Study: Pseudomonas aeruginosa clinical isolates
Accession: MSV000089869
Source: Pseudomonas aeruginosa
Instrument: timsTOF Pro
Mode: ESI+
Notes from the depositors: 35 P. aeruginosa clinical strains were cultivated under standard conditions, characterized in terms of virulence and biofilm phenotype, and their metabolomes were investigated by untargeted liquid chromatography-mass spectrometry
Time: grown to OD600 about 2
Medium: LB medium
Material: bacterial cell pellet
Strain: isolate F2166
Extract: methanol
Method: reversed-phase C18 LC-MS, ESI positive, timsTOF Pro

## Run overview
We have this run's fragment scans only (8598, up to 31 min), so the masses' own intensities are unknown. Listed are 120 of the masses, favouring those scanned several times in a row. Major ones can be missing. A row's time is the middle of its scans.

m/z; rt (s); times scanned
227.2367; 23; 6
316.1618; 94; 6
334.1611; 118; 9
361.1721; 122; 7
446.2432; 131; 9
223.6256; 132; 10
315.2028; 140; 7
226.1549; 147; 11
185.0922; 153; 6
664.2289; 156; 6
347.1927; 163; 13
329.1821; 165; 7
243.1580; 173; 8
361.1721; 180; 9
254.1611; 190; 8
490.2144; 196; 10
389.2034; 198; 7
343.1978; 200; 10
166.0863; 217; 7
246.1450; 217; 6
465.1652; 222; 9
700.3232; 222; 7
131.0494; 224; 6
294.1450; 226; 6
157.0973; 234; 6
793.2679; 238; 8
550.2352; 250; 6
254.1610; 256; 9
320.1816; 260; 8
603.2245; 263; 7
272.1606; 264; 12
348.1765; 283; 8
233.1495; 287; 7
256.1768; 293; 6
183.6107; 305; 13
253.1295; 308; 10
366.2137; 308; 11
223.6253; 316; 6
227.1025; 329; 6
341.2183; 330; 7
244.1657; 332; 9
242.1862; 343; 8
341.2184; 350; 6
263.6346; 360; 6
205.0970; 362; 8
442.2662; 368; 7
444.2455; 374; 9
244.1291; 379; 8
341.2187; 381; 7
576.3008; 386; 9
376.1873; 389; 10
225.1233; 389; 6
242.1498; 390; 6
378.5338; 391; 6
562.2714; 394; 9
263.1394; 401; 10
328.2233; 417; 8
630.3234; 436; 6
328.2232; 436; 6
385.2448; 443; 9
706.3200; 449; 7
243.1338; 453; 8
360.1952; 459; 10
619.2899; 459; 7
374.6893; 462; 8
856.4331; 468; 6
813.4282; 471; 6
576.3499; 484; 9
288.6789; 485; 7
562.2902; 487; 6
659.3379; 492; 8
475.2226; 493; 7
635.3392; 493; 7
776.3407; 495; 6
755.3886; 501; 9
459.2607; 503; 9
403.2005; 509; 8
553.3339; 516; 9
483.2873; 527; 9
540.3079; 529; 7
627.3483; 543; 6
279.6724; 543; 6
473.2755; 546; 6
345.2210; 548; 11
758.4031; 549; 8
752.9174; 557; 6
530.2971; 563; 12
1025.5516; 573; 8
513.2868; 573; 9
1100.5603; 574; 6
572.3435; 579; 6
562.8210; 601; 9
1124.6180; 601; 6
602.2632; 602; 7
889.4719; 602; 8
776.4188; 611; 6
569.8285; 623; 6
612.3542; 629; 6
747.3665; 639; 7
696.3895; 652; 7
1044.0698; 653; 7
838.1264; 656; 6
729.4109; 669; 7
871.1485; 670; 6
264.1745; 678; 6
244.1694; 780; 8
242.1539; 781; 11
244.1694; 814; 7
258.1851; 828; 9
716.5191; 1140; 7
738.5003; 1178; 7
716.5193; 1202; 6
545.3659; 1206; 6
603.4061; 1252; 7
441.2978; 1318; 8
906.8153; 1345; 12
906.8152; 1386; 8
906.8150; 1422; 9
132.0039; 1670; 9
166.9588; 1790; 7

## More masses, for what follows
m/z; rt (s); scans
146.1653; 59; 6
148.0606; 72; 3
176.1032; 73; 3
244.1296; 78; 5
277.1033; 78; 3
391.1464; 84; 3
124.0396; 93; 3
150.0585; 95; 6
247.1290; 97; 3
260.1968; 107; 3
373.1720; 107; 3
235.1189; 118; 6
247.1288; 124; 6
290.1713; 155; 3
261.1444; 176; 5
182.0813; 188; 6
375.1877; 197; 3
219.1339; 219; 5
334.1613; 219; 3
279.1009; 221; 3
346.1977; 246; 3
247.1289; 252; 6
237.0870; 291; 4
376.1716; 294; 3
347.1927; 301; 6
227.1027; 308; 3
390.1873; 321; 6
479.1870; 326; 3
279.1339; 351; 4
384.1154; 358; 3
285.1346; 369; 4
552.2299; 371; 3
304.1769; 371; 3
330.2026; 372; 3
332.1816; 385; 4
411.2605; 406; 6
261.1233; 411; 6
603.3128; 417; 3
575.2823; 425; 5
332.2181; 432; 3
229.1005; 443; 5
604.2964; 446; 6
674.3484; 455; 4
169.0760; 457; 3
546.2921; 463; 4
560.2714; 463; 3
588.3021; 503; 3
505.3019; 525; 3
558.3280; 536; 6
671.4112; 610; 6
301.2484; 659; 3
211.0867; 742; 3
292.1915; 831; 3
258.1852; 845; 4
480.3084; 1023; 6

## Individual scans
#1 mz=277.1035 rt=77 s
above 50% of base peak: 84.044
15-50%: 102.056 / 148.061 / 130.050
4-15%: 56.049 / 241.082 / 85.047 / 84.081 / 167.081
Tentatively Glu-glu, NC(CCC(=O)O)C(=O)NC(CCC(=O)O)C(=O)O or a related isomer (C10H16N2O7, [M+H]+). (p = 0.70). Likely class: Carboxylic acids and derivatives.
Assigned peaks:
- m/z 241.082 C10H13N2O5+
- m/z 167.081 C8H11N2O2+
- m/z 148.061 C5H10NO4+
- m/z 130.050 C5H8NO3+
- m/z 102.056 C4H8NO2+
- m/z 84.081 C5H10N+
- m/z 84.044 C4H6NO+
- m/z 56.049 C3H6N+

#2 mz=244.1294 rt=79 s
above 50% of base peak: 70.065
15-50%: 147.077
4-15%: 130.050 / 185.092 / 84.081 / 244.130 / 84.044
[M+H]+ of C10H17N3O4; probably Pro-Gln, NC(=O)CCC(NC(=O)C1CCCN1)C(=O)O or a near isomer. (p = 0.81). Likely class: Carboxylic acids and derivatives.
Assigned peaks:
- m/z 244.130 C10H18N3O4+ precursor
- m/z 185.092 C8H13N2O3+
- m/z 147.077 C5H11N2O3+
- m/z 130.050 C5H8NO3+
- m/z 84.081 C5H10N+
- m/z 84.044 C4H6NO+
- m/z 70.065 C4H8N+

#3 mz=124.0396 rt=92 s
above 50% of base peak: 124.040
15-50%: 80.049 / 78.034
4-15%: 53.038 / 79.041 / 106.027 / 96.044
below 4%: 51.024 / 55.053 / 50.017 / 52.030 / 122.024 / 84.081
[M+H]+, C6H5NO2, O=C(O)c1cccnc1, nicotinic acid [level 2] Ambiguous: Isonicotinic acid (O=C(O)c1ccncc1) fits too. Class: Pyridines and derivatives.
Assigned peaks:
- m/z 124.040 C6H6NO2+ precursor
- m/z 80.049 C5H6N+
- m/z 79.041 C5H5N+•
- m/z 78.034 C5H4N+
- m/z 53.038 C4H5+
- m/z 51.024 C4H3+

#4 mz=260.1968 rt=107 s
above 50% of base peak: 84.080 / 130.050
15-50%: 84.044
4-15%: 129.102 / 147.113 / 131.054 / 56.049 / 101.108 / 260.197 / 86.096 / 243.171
Tentatively H-Lys-Leu-OH, CC(C)CC(NC(=O)C(N)CCCCN)C(=O)O or a related isomer (C12H25N3O3, [M+H]+). (p = 0.53). Likely class: Carboxylic acids and derivatives.
Assigned peaks:
- m/z 260.197 C12H26N3O3+ precursor
- m/z 243.171 C12H23N2O3+
- m/z 147.113 C6H15N2O2+
- m/z 130.050 C5H8NO3+
- m/z 129.102 C6H13N2O+
- m/z 101.108 C5H13N2+
- m/z 86.096 C5H12N+
- m/z 84.080 C5H10N+
- m/z 84.044 C4H6NO+
- m/z 56.049 C3H6N+

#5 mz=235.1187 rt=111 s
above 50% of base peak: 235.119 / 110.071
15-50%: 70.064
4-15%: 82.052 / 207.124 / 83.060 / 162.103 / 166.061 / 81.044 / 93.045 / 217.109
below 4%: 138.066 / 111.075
C11H14N4O2, seen as [M+H]+. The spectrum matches Cyclo(his-pro), O=C1NC(Cc2cnc[nH]2)C(=O)N2CCCC12 (MSI level 2). Belongs to Organic acids and derivatives / Carboxylic acids and derivatives.
Assigned peaks:
- m/z 235.119 C11H15N4O2+ precursor
- m/z 217.109 C11H13N4O+
- m/z 207.124 C10H15N4O+
- m/z 166.061 C7H8N3O2+
- m/z 162.103 C9H12N3+
- m/z 138.066 C6H8N3O+
- m/z 110.071 C5H8N3+
- m/z 93.045 C5H5N2+
- m/z 83.060 C4H7N2+
- m/z 81.044 C4H5N2+
- m/z 70.064 C4H8N+

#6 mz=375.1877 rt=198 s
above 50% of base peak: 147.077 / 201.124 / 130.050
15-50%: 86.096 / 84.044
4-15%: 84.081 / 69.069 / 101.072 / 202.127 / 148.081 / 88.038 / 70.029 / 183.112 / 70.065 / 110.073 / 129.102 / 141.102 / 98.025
Tentatively Asp-Ile-Gln, CCC(C)C(NC(=O)C(N)CC(=O)O)C(=O)NC(CCC(N)=O)C(=O)O or a related isomer (C15H26N4O7, [M+H]+). (p = 0.52). Likely class: Polypeptides.
Assigned peaks:
- m/z 201.124 C9H17N2O3+
- m/z 183.112 C9H15N2O2+
- m/z 147.077 C5H11N2O3+
- m/z 141.102 C7H13N2O+
- m/z 130.050 C5H8NO3+
- m/z 129.102 C6H13N2O+
- m/z 98.025 C4H4NO2+
- m/z 86.096 C5H12N+
- m/z 84.081 C5H10N+
- m/z 84.044 C4H6NO+
- m/z 70.065 C4H8N+
- m/z 70.029 C3H4NO+
- m/z 69.069 C5H9+
Ranked candidates for C15H26N4O7 [M+H]+:
- Asp-Ile-Gln, CCC(C)C(NC(=O)C(N)CC(=O)O)C(=O)NC(CCC(N)=O)C(=O)O (0.37)
- none of these (0.63)

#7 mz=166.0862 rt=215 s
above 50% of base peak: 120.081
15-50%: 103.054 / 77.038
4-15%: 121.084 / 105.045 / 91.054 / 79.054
Putatively Phenylalanine (C9H11NO2, [M+H]+): NC(Cc1ccccc1)C(=O)O.
Assigned peaks:
- m/z 120.081 C8H10N+ phenylalanine immonium
- m/z 103.054 C8H7+
- m/z 91.054 C7H7+ benzyl/tropylium
- m/z 79.054 C6H7+ from *c1ccccc1
- m/z 77.038 C6H5+ phenyl

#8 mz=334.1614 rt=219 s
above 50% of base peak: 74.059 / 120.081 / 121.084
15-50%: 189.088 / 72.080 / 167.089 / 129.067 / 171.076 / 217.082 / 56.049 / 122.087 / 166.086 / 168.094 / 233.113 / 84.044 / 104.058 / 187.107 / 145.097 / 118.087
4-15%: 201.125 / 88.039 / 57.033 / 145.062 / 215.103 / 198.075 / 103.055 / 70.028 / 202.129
Tentatively Thr-Asp-Val, CC(C)C(NC(=O)C(CC(=O)O)NC(=O)C(N)C(C)O)C(=O)O or a related isomer (C13H23N3O7, [M+H]+). (p = 0.51).
Assigned peaks:
- m/z 233.113 C9H17N2O5+
- m/z 217.082 C8H13N2O5+
- m/z 215.103 C9H15N2O4+
- m/z 201.125 C9H17N2O3+
- m/z 189.088 C7H13N2O4+
- m/z 171.076 C7H11N2O3+
- m/z 166.086 C9H12NO2+
- m/z 145.097 C6H13N2O2+
- m/z 145.062 C5H9N2O3+
- m/z 120.081 C8H10N+
- m/z 118.087 C5H12NO2+
- m/z 103.055 C8H7+
- m/z 88.039 C3H6NO2+
- m/z 84.044 C4H6NO+
- m/z 74.059 C3H8NO+
- m/z 72.080 C4H10N+
- m/z 70.028 C3H4NO+
- m/z 57.033 C3H5O+
- m/z 56.049 C3H6N+
Ranked candidates for C13H23N3O7 [M+H]+:
- Thr-Asp-Val, CC(C)C(NC(=O)C(CC(=O)O)NC(=O)C(N)C(C)O)C(=O)O (0.38)
- none of these (0.62)

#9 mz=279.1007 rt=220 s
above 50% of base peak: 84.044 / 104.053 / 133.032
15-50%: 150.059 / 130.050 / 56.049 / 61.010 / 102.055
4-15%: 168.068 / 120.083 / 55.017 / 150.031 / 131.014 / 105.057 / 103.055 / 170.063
Neutral formula C10H18N2O5S ([M+H]+); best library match gamma-Glutamylmethionine, SMILES CSCCC(N=C(O)CCC(N)C(=O)O)C(=O)O. Isomers are not excluded. Class: Carboxylic acids and derivatives.
Assigned peaks:
- m/z 170.063 C8H12NOS+
- m/z 150.059 C5H12NO2S+
- m/z 133.032 C5H9O2S+ from *C(CCSC)C(=O)O
- m/z 130.050 C5H8NO3+
- m/z 104.053 C4H10NS+
- m/z 102.055 C4H8NO2+ from *CCC(N)C(=O)O
- m/z 84.044 C4H6NO+
- m/z 61.010 C2H5S+
- m/z 56.049 C3H6N+

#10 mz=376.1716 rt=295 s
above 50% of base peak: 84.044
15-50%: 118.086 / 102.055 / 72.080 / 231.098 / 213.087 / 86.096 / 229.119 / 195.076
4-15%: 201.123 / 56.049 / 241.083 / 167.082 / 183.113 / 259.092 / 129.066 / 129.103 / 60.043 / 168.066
Tentatively Glu-Glu-Val, CC(C)C(NC(=O)C(CCC(=O)O)NC(=O)C(N)CCC(=O)O)C(=O)O or a related isomer (C15H25N3O8, [M+H]+). (p = 0.57). Likely class: Polypeptides.
Assigned peaks:
- m/z 259.092 C10H15N2O6+
- m/z 241.083 C10H13N2O5+
- m/z 231.098 C9H15N2O5+
- m/z 229.119 C10H17N2O4+
- m/z 213.087 C9H13N2O4+
- m/z 201.123 C9H17N2O3+
- m/z 195.076 C9H11N2O3+
- m/z 183.113 C9H15N2O2+
- m/z 168.066 C8H10NO3+
- m/z 167.082 C8H11N2O2+
- m/z 129.103 C6H13N2O+
- m/z 129.066 C5H9N2O2+
- m/z 118.086 C5H12NO2+
- m/z 102.055 C4H8NO2+
- m/z 86.096 C5H12N+
- m/z 84.044 C4H6NO+
- m/z 72.080 C4H10N+
- m/z 56.049 C3H6N+

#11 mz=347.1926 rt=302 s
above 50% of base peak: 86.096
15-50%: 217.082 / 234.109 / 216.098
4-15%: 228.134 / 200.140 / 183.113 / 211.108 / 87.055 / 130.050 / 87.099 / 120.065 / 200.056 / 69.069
Tentatively Ile-Asn-Thr, CCC(C)C(N)C(=O)NC(CC(N)=O)C(=O)NC(C(=O)O)C(C)O or a related isomer (C14H26N4O6, [M+H]+). (p = 0.52). Likely class: Polypeptides.
Assigned peaks:
- m/z 234.109 C8H16N3O5+
- m/z 228.134 C10H18N3O3+
- m/z 217.082 C8H13N2O5+
- m/z 216.098 C8H14N3O4+
- m/z 211.108 C10H15N2O3+
- m/z 200.140 C9H18N3O2+
- m/z 200.056 C8H10NO5+
- m/z 183.113 C9H15N2O2+
- m/z 130.050 C5H8NO3+
- m/z 120.065 C4H10NO3+
- m/z 87.055 C3H7N2O+
- m/z 86.096 C5H12N+
- m/z 69.069 C5H9+
Ranked candidates for C14H26N4O6 [M+H]+:
- Ile-Asn-Thr, CCC(C)C(N)C(=O)NC(CC(N)=O)C(=O)NC(C(=O)O)C(C)O (0.42)
- Leu-Asn-Thr, CC(C)CC(N)C(=O)NC(CC(N)=O)C(=O)NC(C(=O)O)C(C)O (0.07)
- none of these (0.51)

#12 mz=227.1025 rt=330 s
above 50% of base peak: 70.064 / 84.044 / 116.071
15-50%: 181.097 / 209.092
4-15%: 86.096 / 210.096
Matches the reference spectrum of PyroGlu-Pro. Formula C10H14N2O4, ion [M+H]+, structure C1CC(C(=O)O)N(C(=O)C2CCC(=O)N2)C1.
Assigned peaks:
- m/z 209.092 C10H13N2O3+
- m/z 181.097 C9H13N2O2+
- m/z 116.071 C5H10NO2+
- m/z 86.096 C5H12N+
- m/z 84.044 C4H6NO+ from *C1CCC(=O)N1
- m/z 70.064 C4H8N+ pyrrolinium (proline/pyrrolidine immonium)

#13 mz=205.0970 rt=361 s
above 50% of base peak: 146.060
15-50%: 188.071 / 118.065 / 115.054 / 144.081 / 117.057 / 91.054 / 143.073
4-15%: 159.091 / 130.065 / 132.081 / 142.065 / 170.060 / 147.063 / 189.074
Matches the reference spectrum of Tryptophan. Formula C11H12N2O2, ion [M+H]+, structure C(=O)(O)C(N)Cc1c[nH]c2ccccc12. Class: Organoheterocyclic compounds / Indoles and derivatives.
Assigned peaks:
- m/z 188.071 C11H10NO2+
- m/z 170.060 C11H8NO+
- m/z 159.091 C10H11N2+ tryptophan immonium
- m/z 146.060 C9H8NO+
- m/z 144.081 C10H10N+
- m/z 143.073 C10H9N+•
- m/z 142.065 C10H8N+
- m/z 132.081 C9H10N+ from *Cc1c[nH]c2ccccc12
- m/z 130.065 C9H8N+ indolylmethyl (quinolinium)
- m/z 118.065 C8H8N+ from *c1c[nH]c2ccccc12
- m/z 117.057 C8H7N+•
- m/z 115.054 C9H7+
- m/z 91.054 C7H7+

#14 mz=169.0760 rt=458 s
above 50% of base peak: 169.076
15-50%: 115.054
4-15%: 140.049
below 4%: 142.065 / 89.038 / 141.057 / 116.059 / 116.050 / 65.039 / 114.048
Tentatively Norharman, c1ccc2c(c1)[nH]c1cnccc12 (C11H8N2, [M+H]+). (p = 0.58). Likely class: Indoles and derivatives.
Assigned peaks:
- m/z 169.076 C11H9N2+ precursor
- m/z 142.065 C10H8N+
- m/z 140.049 C10H6N+
- m/z 116.050 C8H6N+
- m/z 115.054 C9H7+
- m/z 89.038 C7H5+
- m/z 65.039 C5H5+
Ranked candidates for C11H8N2 [M+H]+:
- Norharman, c1ccc2c(c1)[nH]c1cnccc12 (0.58)
- 5-Carboline, c1ccc2c(c1)[nH]c1ccncc12 (0.05)
- none of these (0.37)

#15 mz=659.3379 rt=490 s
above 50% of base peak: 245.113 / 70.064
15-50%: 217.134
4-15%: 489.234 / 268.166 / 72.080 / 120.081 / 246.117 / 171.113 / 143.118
[M+H]+ of C32H46N6O9; probably CC(NC(=O)C(N)C(C)C)C(=O)N1CCCC1C(=O)NC(Cc1ccccc1)C(=O)N1CCCC1C(=O)NC(CCC(=O)O)C(=O)O or a near isomer. (p = 0.74). Likely class: Carboxylic acids and derivatives.
Assigned peaks:
- m/z 489.234 C24H33N4O7+
- m/z 268.166 C13H22N3O3+
- m/z 245.113 C10H17N2O5+
- m/z 217.134 C13H17N2O+
- m/z 171.113 C8H15N2O2+
- m/z 143.118 C7H15N2O+
- m/z 120.081 C8H10N+
- m/z 72.080 C4H10N+
- m/z 70.064 C4H8N+

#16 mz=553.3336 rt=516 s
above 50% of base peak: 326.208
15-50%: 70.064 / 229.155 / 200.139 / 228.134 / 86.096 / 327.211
Tentatively CCC(C)C(NC(=O)C(N)CC(N)=O)C(=O)N1CCCC1C(=O)N1CCCC1C(=O)NC(CC(C)C)C(=O)O or a related isomer (C26H44N6O7, [M+H]+). (p = 0.53). Likely class: Polypeptides.
Assigned peaks:
- m/z 326.208 C16H28N3O4+
- m/z 229.155 C11H21N2O3+
- m/z 228.134 C10H18N3O3+
- m/z 200.139 C9H18N3O2+
- m/z 86.096 C5H12N+
- m/z 70.064 C4H8N+

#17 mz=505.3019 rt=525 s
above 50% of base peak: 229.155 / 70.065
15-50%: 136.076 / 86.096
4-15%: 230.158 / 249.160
Tentatively CCC(C)C(NC(=O)C1CCCN1C(=O)C(NC(=O)C(N)Cc1ccc(O)cc1)C(C)CC)C(=O)O or a related isomer (C26H40N4O6, [M+H]+). (p = 0.53).
Assigned peaks:
- m/z 249.160 C14H21N2O2+
- m/z 229.155 C11H21N2O3+
- m/z 136.076 C8H10NO+
- m/z 86.096 C5H12N+
- m/z 70.065 C4H8N+

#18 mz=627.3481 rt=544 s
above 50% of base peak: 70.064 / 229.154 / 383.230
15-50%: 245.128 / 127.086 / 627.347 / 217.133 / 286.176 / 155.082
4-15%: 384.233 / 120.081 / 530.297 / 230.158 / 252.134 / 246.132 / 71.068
[M+H]+ of C32H46N6O7; probably Isoleucine, L-prolyl-phenylalanyl-prolylglycyl-prolyl-, CCC(C)C(NC(=O)C1CCCN1C(=O)CNC(=O)C1CCCN1C(=O)C(Cc1ccccc1)NC(=O)C1CCCN1)C(=O)O or a near isomer. (p = 0.74). Likely class: Polypeptides.
Assigned peaks:
- m/z 627.347 C32H47N6O7+ precursor
- m/z 530.297 C27H40N5O6+
- m/z 383.230 C18H31N4O5+
- m/z 286.176 C13H24N3O4+
- m/z 252.134 C12H18N3O3+
- m/z 245.128 C14H17N2O2+
- m/z 229.154 C11H21N2O3+
- m/z 217.133 C13H17N2O+
- m/z 155.082 C7H11N2O2+
- m/z 127.086 C6H11N2O+
- m/z 120.081 C8H10N+
- m/z 70.064 C4H8N+

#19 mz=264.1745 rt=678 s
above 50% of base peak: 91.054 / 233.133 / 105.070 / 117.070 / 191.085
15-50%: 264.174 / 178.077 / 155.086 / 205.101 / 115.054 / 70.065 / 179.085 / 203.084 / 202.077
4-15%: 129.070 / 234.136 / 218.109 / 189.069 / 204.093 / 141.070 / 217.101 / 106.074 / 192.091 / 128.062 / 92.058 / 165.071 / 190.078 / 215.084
Neutral formula C19H21N ([M+H]+); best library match Nortriptyline, SMILES c1cccc2c1CCc1ccccc1C2=CCCNC.
Assigned peaks:
- m/z 264.174 C19H22N+ precursor
- m/z 233.133 C18H17+
- m/z 218.109 C17H14+•
- m/z 205.101 C16H13+ from *C=C1c2ccccc2CCc2ccccc21
- m/z 191.085 C15H11+
- m/z 179.085 C14H11+
- m/z 178.077 C14H10+•
- m/z 165.071 C13H9+
- m/z 155.086 C12H11+
- m/z 141.070 C11H9+
- m/z 129.070 C10H9+
- m/z 117.070 C9H9+
- m/z 115.054 C9H7+
- m/z 105.070 C8H9+
- m/z 91.054 C7H7+ benzyl/tropylium
- m/z 70.065 C4H8N+

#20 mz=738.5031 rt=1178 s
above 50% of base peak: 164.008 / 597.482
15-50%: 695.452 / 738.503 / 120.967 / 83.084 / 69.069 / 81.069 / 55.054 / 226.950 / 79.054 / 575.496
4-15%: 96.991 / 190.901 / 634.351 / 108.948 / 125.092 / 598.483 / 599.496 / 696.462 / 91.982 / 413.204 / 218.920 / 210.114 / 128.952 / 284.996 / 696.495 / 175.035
Probably PE 34:2, C39H74NO8P, as [M+Na]+.

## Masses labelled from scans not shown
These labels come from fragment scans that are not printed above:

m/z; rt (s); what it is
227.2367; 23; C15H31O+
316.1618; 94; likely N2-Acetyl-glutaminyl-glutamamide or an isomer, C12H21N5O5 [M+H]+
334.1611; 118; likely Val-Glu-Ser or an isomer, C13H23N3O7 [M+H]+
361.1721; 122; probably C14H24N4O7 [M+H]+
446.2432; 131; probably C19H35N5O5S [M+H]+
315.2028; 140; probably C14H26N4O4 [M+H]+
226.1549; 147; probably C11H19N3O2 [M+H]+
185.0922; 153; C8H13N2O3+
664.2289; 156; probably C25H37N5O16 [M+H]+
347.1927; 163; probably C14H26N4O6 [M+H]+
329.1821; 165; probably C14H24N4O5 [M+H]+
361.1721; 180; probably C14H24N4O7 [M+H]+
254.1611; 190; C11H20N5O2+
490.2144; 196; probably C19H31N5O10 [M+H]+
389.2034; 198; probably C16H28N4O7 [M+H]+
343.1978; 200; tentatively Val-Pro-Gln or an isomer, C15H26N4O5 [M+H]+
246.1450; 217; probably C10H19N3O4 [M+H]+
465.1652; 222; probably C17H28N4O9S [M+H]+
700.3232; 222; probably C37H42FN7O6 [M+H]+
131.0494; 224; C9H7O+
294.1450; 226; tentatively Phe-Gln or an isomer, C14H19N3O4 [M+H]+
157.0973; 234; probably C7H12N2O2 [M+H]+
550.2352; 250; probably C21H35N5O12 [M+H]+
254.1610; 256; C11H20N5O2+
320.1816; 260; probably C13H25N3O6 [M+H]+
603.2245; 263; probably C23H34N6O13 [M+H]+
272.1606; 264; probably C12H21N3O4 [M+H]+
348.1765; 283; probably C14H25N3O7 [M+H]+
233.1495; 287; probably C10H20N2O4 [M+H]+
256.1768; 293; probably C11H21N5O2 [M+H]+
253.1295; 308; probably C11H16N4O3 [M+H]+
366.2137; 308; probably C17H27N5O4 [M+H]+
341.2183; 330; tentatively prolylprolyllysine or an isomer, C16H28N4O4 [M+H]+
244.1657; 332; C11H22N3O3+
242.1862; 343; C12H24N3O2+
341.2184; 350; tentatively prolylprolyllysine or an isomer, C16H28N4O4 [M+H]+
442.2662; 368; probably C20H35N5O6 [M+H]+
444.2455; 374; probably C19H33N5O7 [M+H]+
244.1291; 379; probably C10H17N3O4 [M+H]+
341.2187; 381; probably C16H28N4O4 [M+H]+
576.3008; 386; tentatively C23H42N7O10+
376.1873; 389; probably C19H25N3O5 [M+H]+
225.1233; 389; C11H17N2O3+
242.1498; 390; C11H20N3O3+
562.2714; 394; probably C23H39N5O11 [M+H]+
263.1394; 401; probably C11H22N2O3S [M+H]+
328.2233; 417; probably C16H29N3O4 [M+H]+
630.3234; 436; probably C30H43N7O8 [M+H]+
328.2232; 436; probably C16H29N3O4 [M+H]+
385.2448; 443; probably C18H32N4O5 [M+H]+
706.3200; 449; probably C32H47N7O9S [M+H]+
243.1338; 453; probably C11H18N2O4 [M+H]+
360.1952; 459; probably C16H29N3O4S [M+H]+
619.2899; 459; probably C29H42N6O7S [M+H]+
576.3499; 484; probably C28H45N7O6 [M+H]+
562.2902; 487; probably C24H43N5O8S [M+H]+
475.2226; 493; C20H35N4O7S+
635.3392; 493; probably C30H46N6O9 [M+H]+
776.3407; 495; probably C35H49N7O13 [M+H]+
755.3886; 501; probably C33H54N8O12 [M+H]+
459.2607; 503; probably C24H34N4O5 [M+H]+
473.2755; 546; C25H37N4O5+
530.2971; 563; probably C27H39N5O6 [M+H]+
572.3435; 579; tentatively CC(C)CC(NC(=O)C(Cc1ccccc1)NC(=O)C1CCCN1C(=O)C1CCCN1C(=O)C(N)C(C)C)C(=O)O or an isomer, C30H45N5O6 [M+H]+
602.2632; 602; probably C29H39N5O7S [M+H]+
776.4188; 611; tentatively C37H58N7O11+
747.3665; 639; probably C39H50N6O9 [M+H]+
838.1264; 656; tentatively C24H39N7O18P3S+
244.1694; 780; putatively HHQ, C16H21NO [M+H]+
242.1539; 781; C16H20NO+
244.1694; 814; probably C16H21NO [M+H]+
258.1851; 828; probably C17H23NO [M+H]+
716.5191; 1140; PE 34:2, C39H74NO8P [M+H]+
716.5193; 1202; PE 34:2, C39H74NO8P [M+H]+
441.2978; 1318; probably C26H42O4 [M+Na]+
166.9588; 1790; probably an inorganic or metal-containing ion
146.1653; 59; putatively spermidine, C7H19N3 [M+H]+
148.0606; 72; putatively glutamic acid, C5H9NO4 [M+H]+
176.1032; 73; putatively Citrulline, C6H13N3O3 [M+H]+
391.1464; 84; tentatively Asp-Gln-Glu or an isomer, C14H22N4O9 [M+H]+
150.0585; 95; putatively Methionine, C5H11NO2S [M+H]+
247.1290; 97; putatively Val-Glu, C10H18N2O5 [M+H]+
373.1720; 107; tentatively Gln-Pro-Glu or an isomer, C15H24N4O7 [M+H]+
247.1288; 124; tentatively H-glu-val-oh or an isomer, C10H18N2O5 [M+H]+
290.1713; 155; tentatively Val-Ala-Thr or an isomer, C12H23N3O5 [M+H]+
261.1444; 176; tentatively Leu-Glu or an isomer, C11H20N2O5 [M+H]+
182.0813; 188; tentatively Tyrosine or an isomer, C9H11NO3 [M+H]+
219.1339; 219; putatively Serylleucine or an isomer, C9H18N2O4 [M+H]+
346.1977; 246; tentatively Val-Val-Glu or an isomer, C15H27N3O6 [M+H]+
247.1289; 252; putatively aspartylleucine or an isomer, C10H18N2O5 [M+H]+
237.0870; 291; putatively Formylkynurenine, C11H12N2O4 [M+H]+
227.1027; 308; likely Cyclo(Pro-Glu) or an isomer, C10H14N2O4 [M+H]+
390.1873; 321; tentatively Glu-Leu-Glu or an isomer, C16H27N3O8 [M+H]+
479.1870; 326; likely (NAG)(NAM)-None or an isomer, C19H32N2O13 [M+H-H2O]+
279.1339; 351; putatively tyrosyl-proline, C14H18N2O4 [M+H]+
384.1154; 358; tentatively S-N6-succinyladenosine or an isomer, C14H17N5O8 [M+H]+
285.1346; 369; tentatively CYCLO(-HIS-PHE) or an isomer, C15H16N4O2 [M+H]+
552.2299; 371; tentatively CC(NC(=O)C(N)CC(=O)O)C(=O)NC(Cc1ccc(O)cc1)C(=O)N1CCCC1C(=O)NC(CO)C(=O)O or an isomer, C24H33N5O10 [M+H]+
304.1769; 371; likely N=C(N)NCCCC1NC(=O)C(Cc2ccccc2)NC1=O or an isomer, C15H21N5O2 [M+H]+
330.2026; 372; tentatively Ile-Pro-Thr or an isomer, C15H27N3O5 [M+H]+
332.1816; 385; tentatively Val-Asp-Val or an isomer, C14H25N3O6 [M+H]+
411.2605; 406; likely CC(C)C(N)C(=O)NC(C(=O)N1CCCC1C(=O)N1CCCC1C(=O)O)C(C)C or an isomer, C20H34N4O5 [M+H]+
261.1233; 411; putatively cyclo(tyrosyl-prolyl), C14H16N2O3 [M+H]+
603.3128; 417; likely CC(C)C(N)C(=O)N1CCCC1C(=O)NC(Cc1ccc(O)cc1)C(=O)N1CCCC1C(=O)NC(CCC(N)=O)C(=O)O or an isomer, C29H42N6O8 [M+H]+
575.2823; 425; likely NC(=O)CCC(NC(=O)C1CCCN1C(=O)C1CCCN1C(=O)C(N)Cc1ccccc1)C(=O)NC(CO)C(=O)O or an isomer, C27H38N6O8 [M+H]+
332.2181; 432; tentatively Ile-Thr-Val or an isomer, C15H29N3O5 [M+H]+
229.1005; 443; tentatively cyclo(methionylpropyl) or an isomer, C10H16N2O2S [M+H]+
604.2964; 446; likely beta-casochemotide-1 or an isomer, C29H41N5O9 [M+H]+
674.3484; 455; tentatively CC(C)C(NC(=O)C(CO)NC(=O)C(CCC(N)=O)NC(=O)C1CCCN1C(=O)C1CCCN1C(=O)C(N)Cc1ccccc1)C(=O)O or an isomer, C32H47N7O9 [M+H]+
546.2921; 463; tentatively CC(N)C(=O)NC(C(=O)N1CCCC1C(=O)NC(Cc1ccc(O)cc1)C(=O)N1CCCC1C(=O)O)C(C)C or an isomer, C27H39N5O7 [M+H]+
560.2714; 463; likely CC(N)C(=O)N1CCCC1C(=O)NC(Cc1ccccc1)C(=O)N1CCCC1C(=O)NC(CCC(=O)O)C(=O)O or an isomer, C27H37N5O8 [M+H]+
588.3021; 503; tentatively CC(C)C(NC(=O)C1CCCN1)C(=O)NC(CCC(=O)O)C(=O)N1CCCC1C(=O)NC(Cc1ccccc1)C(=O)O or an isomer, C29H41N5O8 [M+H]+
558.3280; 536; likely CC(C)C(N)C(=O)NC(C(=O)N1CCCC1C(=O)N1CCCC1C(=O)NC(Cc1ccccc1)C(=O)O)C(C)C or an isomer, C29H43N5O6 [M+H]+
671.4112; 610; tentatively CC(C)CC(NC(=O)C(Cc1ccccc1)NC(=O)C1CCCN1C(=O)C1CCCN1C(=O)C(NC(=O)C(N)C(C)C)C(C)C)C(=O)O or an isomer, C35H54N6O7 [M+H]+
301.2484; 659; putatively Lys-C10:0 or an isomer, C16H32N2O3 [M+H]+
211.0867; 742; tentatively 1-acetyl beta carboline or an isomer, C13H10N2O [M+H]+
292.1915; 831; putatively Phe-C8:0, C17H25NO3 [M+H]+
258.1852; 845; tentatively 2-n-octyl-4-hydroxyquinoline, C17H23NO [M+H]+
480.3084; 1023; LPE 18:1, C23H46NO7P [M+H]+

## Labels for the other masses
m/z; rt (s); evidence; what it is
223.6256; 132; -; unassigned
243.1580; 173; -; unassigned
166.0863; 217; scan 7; putatively Phenylalanine, C9H11NO2 [M+H]+
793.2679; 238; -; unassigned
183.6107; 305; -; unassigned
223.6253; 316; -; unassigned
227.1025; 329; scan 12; putatively PyroGlu-Pro, C10H14N2O4 [M+H]+
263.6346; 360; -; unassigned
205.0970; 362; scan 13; putatively Tryptophan, C11H12N2O2 [M+H]+
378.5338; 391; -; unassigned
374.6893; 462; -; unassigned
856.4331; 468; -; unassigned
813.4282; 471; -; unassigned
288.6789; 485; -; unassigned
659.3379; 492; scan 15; likely CC(NC(=O)C(N)C(C)C)C(=O)N1CCCC1C(=O)NC(Cc1ccccc1)C(=O)N1CCCC1C(=O)NC(CCC(=O)O)C(=O)O or an isomer, C32H46N6O9 [M+H]+
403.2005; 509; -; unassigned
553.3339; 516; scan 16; tentatively CCC(C)C(NC(=O)C(N)CC(N)=O)C(=O)N1CCCC1C(=O)N1CCCC1C(=O)NC(CC(C)C)C(=O)O or an isomer, C26H44N6O7 [M+H]+
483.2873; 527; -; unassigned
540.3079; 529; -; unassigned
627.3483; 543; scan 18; likely Isoleucine, L-prolyl-phenylalanyl-prolylglycyl-prolyl- or an isomer, C32H46N6O7 [M+H]+
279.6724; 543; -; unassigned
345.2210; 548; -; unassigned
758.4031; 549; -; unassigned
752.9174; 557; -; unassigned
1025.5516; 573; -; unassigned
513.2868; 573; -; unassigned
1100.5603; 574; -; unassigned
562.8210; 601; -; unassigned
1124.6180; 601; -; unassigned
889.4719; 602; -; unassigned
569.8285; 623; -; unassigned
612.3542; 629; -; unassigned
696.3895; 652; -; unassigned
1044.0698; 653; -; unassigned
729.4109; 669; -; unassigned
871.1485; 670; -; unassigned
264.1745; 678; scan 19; putatively Nortriptyline, C19H21N [M+H]+
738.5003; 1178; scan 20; likely PE 34:2, C39H74NO8P [M+Na]+
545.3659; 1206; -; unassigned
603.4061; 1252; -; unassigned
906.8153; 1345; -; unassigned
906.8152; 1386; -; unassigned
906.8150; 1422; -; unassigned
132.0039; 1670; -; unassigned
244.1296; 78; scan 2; likely Pro-Gln or an isomer, C10H17N3O4 [M+H]+
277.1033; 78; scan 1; tentatively Glu-glu or an isomer, C10H16N2O7 [M+H]+
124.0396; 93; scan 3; putatively nicotinic acid or an isomer, C6H5NO2 [M+H]+
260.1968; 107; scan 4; tentatively H-Lys-Leu-OH or an isomer, C12H25N3O3 [M+H]+
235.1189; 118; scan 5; putatively Cyclo(his-pro), C11H14N4O2 [M+H]+
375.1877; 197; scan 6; tentatively Asp-Ile-Gln or an isomer, C15H26N4O7 [M+H]+
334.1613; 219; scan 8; tentatively Thr-Asp-Val or an isomer, C13H23N3O7 [M+H]+
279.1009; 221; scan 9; putatively gamma-Glutamylmethionine, C10H18N2O5S [M+H]+
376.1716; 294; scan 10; tentatively Glu-Glu-Val or an isomer, C15H25N3O8 [M+H]+
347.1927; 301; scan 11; tentatively Ile-Asn-Thr or an isomer, C14H26N4O6 [M+H]+
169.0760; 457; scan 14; tentatively Norharman, C11H8N2 [M+H]+
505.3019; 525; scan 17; tentatively CCC(C)C(NC(=O)C1CCCN1C(=O)C(NC(=O)C(N)Cc1ccc(O)cc1)C(C)CC)C(=O)O or an isomer, C26H40N4O6 [M+H]+

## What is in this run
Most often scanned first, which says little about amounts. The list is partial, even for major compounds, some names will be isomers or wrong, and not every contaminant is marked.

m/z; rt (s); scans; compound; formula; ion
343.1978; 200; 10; tentatively Val-Pro-Gln or an isomer; C15H26N4O5; [M+H]+
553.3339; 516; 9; tentatively CCC(C)C(NC(=O)C(N)CC(N)=O)C(=O)N1CCCC1C(=O)N1CCCC1C(=O)NC(CC(C)C)C(=O)O or an isomer; C26H44N6O7; [M+H]+
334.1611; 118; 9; likely Val-Glu-Ser or an isomer; C13H23N3O7; [M+H]+
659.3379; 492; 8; likely CC(NC(=O)C(N)C(C)C)C(=O)N1CCCC1C(=O)NC(Cc1ccccc1)C(=O)N1CCCC1C(=O)NC(CCC(=O)O)C(=O)O or an isomer; C32H46N6O9; [M+H]+
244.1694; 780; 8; putatively HHQ; C16H21NO; [M+H]+
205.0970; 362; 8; putatively Tryptophan; C11H12N2O2; [M+H]+
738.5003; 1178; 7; likely PE 34:2; C39H74NO8P; [M+Na]+
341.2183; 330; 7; tentatively prolylprolyllysine or an isomer; C16H28N4O4; [M+H]+
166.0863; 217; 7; putatively Phenylalanine; C9H11NO2; [M+H]+
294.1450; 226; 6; tentatively Phe-Gln or an isomer; C14H19N3O4; [M+H]+
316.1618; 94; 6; likely N2-Acetyl-glutaminyl-glutamamide or an isomer; C12H21N5O5; [M+H]+
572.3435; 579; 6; tentatively CC(C)CC(NC(=O)C(Cc1ccccc1)NC(=O)C1CCCN1C(=O)C1CCCN1C(=O)C(N)C(C)C)C(=O)O or an isomer; C30H45N5O6; [M+H]+
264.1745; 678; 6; putatively Nortriptyline; C19H21N; [M+H]+
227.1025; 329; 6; putatively PyroGlu-Pro; C10H14N2O4; [M+H]+
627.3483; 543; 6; likely Isoleucine, L-prolyl-phenylalanyl-prolylglycyl-prolyl- or an isomer; C32H46N6O7; [M+H]+
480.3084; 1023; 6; LPE 18:1; C23H46NO7P; [M+H]+
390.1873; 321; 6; tentatively Glu-Leu-Glu or an isomer; C16H27N3O8; [M+H]+
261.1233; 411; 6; putatively cyclo(tyrosyl-prolyl); C14H16N2O3; [M+H]+
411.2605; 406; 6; likely CC(C)C(N)C(=O)NC(C(=O)N1CCCC1C(=O)N1CCCC1C(=O)O)C(C)C or an isomer; C20H34N4O5; [M+H]+
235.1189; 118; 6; putatively Cyclo(his-pro); C11H14N4O2; [M+H]+
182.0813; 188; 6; tentatively Tyrosine or an isomer; C9H11NO3; [M+H]+
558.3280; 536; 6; likely CC(C)C(N)C(=O)NC(C(=O)N1CCCC1C(=O)N1CCCC1C(=O)NC(Cc1ccccc1)C(=O)O)C(C)C or an isomer; C29H43N5O6; [M+H]+
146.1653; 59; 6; putatively spermidine; C7H19N3; [M+H]+
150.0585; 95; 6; putatively Methionine; C5H11NO2S; [M+H]+
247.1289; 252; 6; putatively aspartylleucine or an isomer; C10H18N2O5; [M+H]+
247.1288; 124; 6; tentatively H-glu-val-oh or an isomer; C10H18N2O5; [M+H]+
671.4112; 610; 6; tentatively CC(C)CC(NC(=O)C(Cc1ccccc1)NC(=O)C1CCCN1C(=O)C1CCCN1C(=O)C(NC(=O)C(N)C(C)C)C(C)C)C(=O)O or an isomer; C35H54N6O7; [M+H]+
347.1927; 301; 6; tentatively Ile-Asn-Thr or an isomer; C14H26N4O6; [M+H]+
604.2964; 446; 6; likely beta-casochemotide-1 or an isomer; C29H41N5O9; [M+H]+
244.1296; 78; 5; likely Pro-Gln or an isomer; C10H17N3O4; [M+H]+
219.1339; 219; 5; putatively Serylleucine or an isomer; C9H18N2O4; [M+H]+
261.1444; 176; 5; tentatively Leu-Glu or an isomer; C11H20N2O5; [M+H]+
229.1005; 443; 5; tentatively cyclo(methionylpropyl) or an isomer; C10H16N2O2S; [M+H]+
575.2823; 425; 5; likely NC(=O)CCC(NC(=O)C1CCCN1C(=O)C1CCCN1C(=O)C(N)Cc1ccccc1)C(=O)NC(CO)C(=O)O or an isomer; C27H38N6O8; [M+H]+
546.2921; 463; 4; tentatively CC(N)C(=O)NC(C(=O)N1CCCC1C(=O)NC(Cc1ccc(O)cc1)C(=O)N1CCCC1C(=O)O)C(C)C or an isomer; C27H39N5O7; [M+H]+
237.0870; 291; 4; putatively Formylkynurenine; C11H12N2O4; [M+H]+
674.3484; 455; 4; tentatively CC(C)C(NC(=O)C(CO)NC(=O)C(CCC(N)=O)NC(=O)C1CCCN1C(=O)C1CCCN1C(=O)C(N)Cc1ccccc1)C(=O)O or an isomer; C32H47N7O9; [M+H]+
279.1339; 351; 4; putatively tyrosyl-proline; C14H18N2O4; [M+H]+
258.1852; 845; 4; tentatively 2-n-octyl-4-hydroxyquinoline; C17H23NO; [M+H]+
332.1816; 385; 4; tentatively Val-Asp-Val or an isomer; C14H25N3O6; [M+H]+
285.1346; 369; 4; tentatively CYCLO(-HIS-PHE) or an isomer; C15H16N4O2; [M+H]+
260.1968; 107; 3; tentatively H-Lys-Leu-OH or an isomer; C12H25N3O3; [M+H]+
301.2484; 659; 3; putatively Lys-C10:0 or an isomer; C16H32N2O3; [M+H]+
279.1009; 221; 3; putatively gamma-Glutamylmethionine; C10H18N2O5S; [M+H]+
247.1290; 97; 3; putatively Val-Glu; C10H18N2O5; [M+H]+
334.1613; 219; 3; tentatively Thr-Asp-Val or an isomer; C13H23N3O7; [M+H]+
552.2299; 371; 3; tentatively CC(NC(=O)C(N)CC(=O)O)C(=O)NC(Cc1ccc(O)cc1)C(=O)N1CCCC1C(=O)NC(CO)C(=O)O or an isomer; C24H33N5O10; [M+H]+
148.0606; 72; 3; putatively glutamic acid; C5H9NO4; [M+H]+
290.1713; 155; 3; tentatively Val-Ala-Thr or an isomer; C12H23N3O5; [M+H]+
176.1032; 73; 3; putatively Citrulline; C6H13N3O3; [M+H]+
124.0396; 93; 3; putatively nicotinic acid or an isomer; C6H5NO2; [M+H]+
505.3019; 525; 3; tentatively CCC(C)C(NC(=O)C1CCCN1C(=O)C(NC(=O)C(N)Cc1ccc(O)cc1)C(C)CC)C(=O)O or an isomer; C26H40N4O6; [M+H]+
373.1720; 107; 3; tentatively Gln-Pro-Glu or an isomer; C15H24N4O7; [M+H]+
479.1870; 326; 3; likely (NAG)(NAM)-None or an isomer; C19H32N2O13; [M+H-H2O]+
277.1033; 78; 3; tentatively Glu-glu or an isomer; C10H16N2O7; [M+H]+
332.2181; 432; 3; tentatively Ile-Thr-Val or an isomer; C15H29N3O5; [M+H]+
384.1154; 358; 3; tentatively S-N6-succinyladenosine or an isomer; C14H17N5O8; [M+H]+
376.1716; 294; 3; tentatively Glu-Glu-Val or an isomer; C15H25N3O8; [M+H]+
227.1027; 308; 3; likely Cyclo(Pro-Glu) or an isomer; C10H14N2O4; [M+H]+
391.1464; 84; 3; tentatively Asp-Gln-Glu or an isomer; C14H22N4O9; [M+H]+
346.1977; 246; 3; tentatively Val-Val-Glu or an isomer; C15H27N3O6; [M+H]+
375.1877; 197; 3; tentatively Asp-Ile-Gln or an isomer; C15H26N4O7; [M+H]+
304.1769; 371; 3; likely N=C(N)NCCCC1NC(=O)C(Cc2ccccc2)NC1=O or an isomer; C15H21N5O2; [M+H]+
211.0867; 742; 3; tentatively 1-acetyl beta carboline or an isomer; C13H10N2O; [M+H]+
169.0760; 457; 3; tentatively Norharman; C11H8N2; [M+H]+
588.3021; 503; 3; tentatively CC(C)C(NC(=O)C1CCCN1)C(=O)NC(CCC(=O)O)C(=O)N1CCCC1C(=O)NC(Cc1ccccc1)C(=O)O or an isomer; C29H41N5O8; [M+H]+
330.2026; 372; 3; tentatively Ile-Pro-Thr or an isomer; C15H27N3O5; [M+H]+
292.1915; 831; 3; putatively Phe-C8:0; C17H25NO3; [M+H]+
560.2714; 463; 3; likely CC(N)C(=O)N1CCCC1C(=O)NC(Cc1ccccc1)C(=O)N1CCCC1C(=O)NC(CCC(=O)O)C(=O)O or an isomer; C27H37N5O8; [M+H]+
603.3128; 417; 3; likely CC(C)C(N)C(=O)N1CCCC1C(=O)NC(Cc1ccc(O)cc1)C(=O)N1CCCC1C(=O)NC(CCC(N)=O)C(=O)O or an isomer; C29H42N6O8; [M+H]+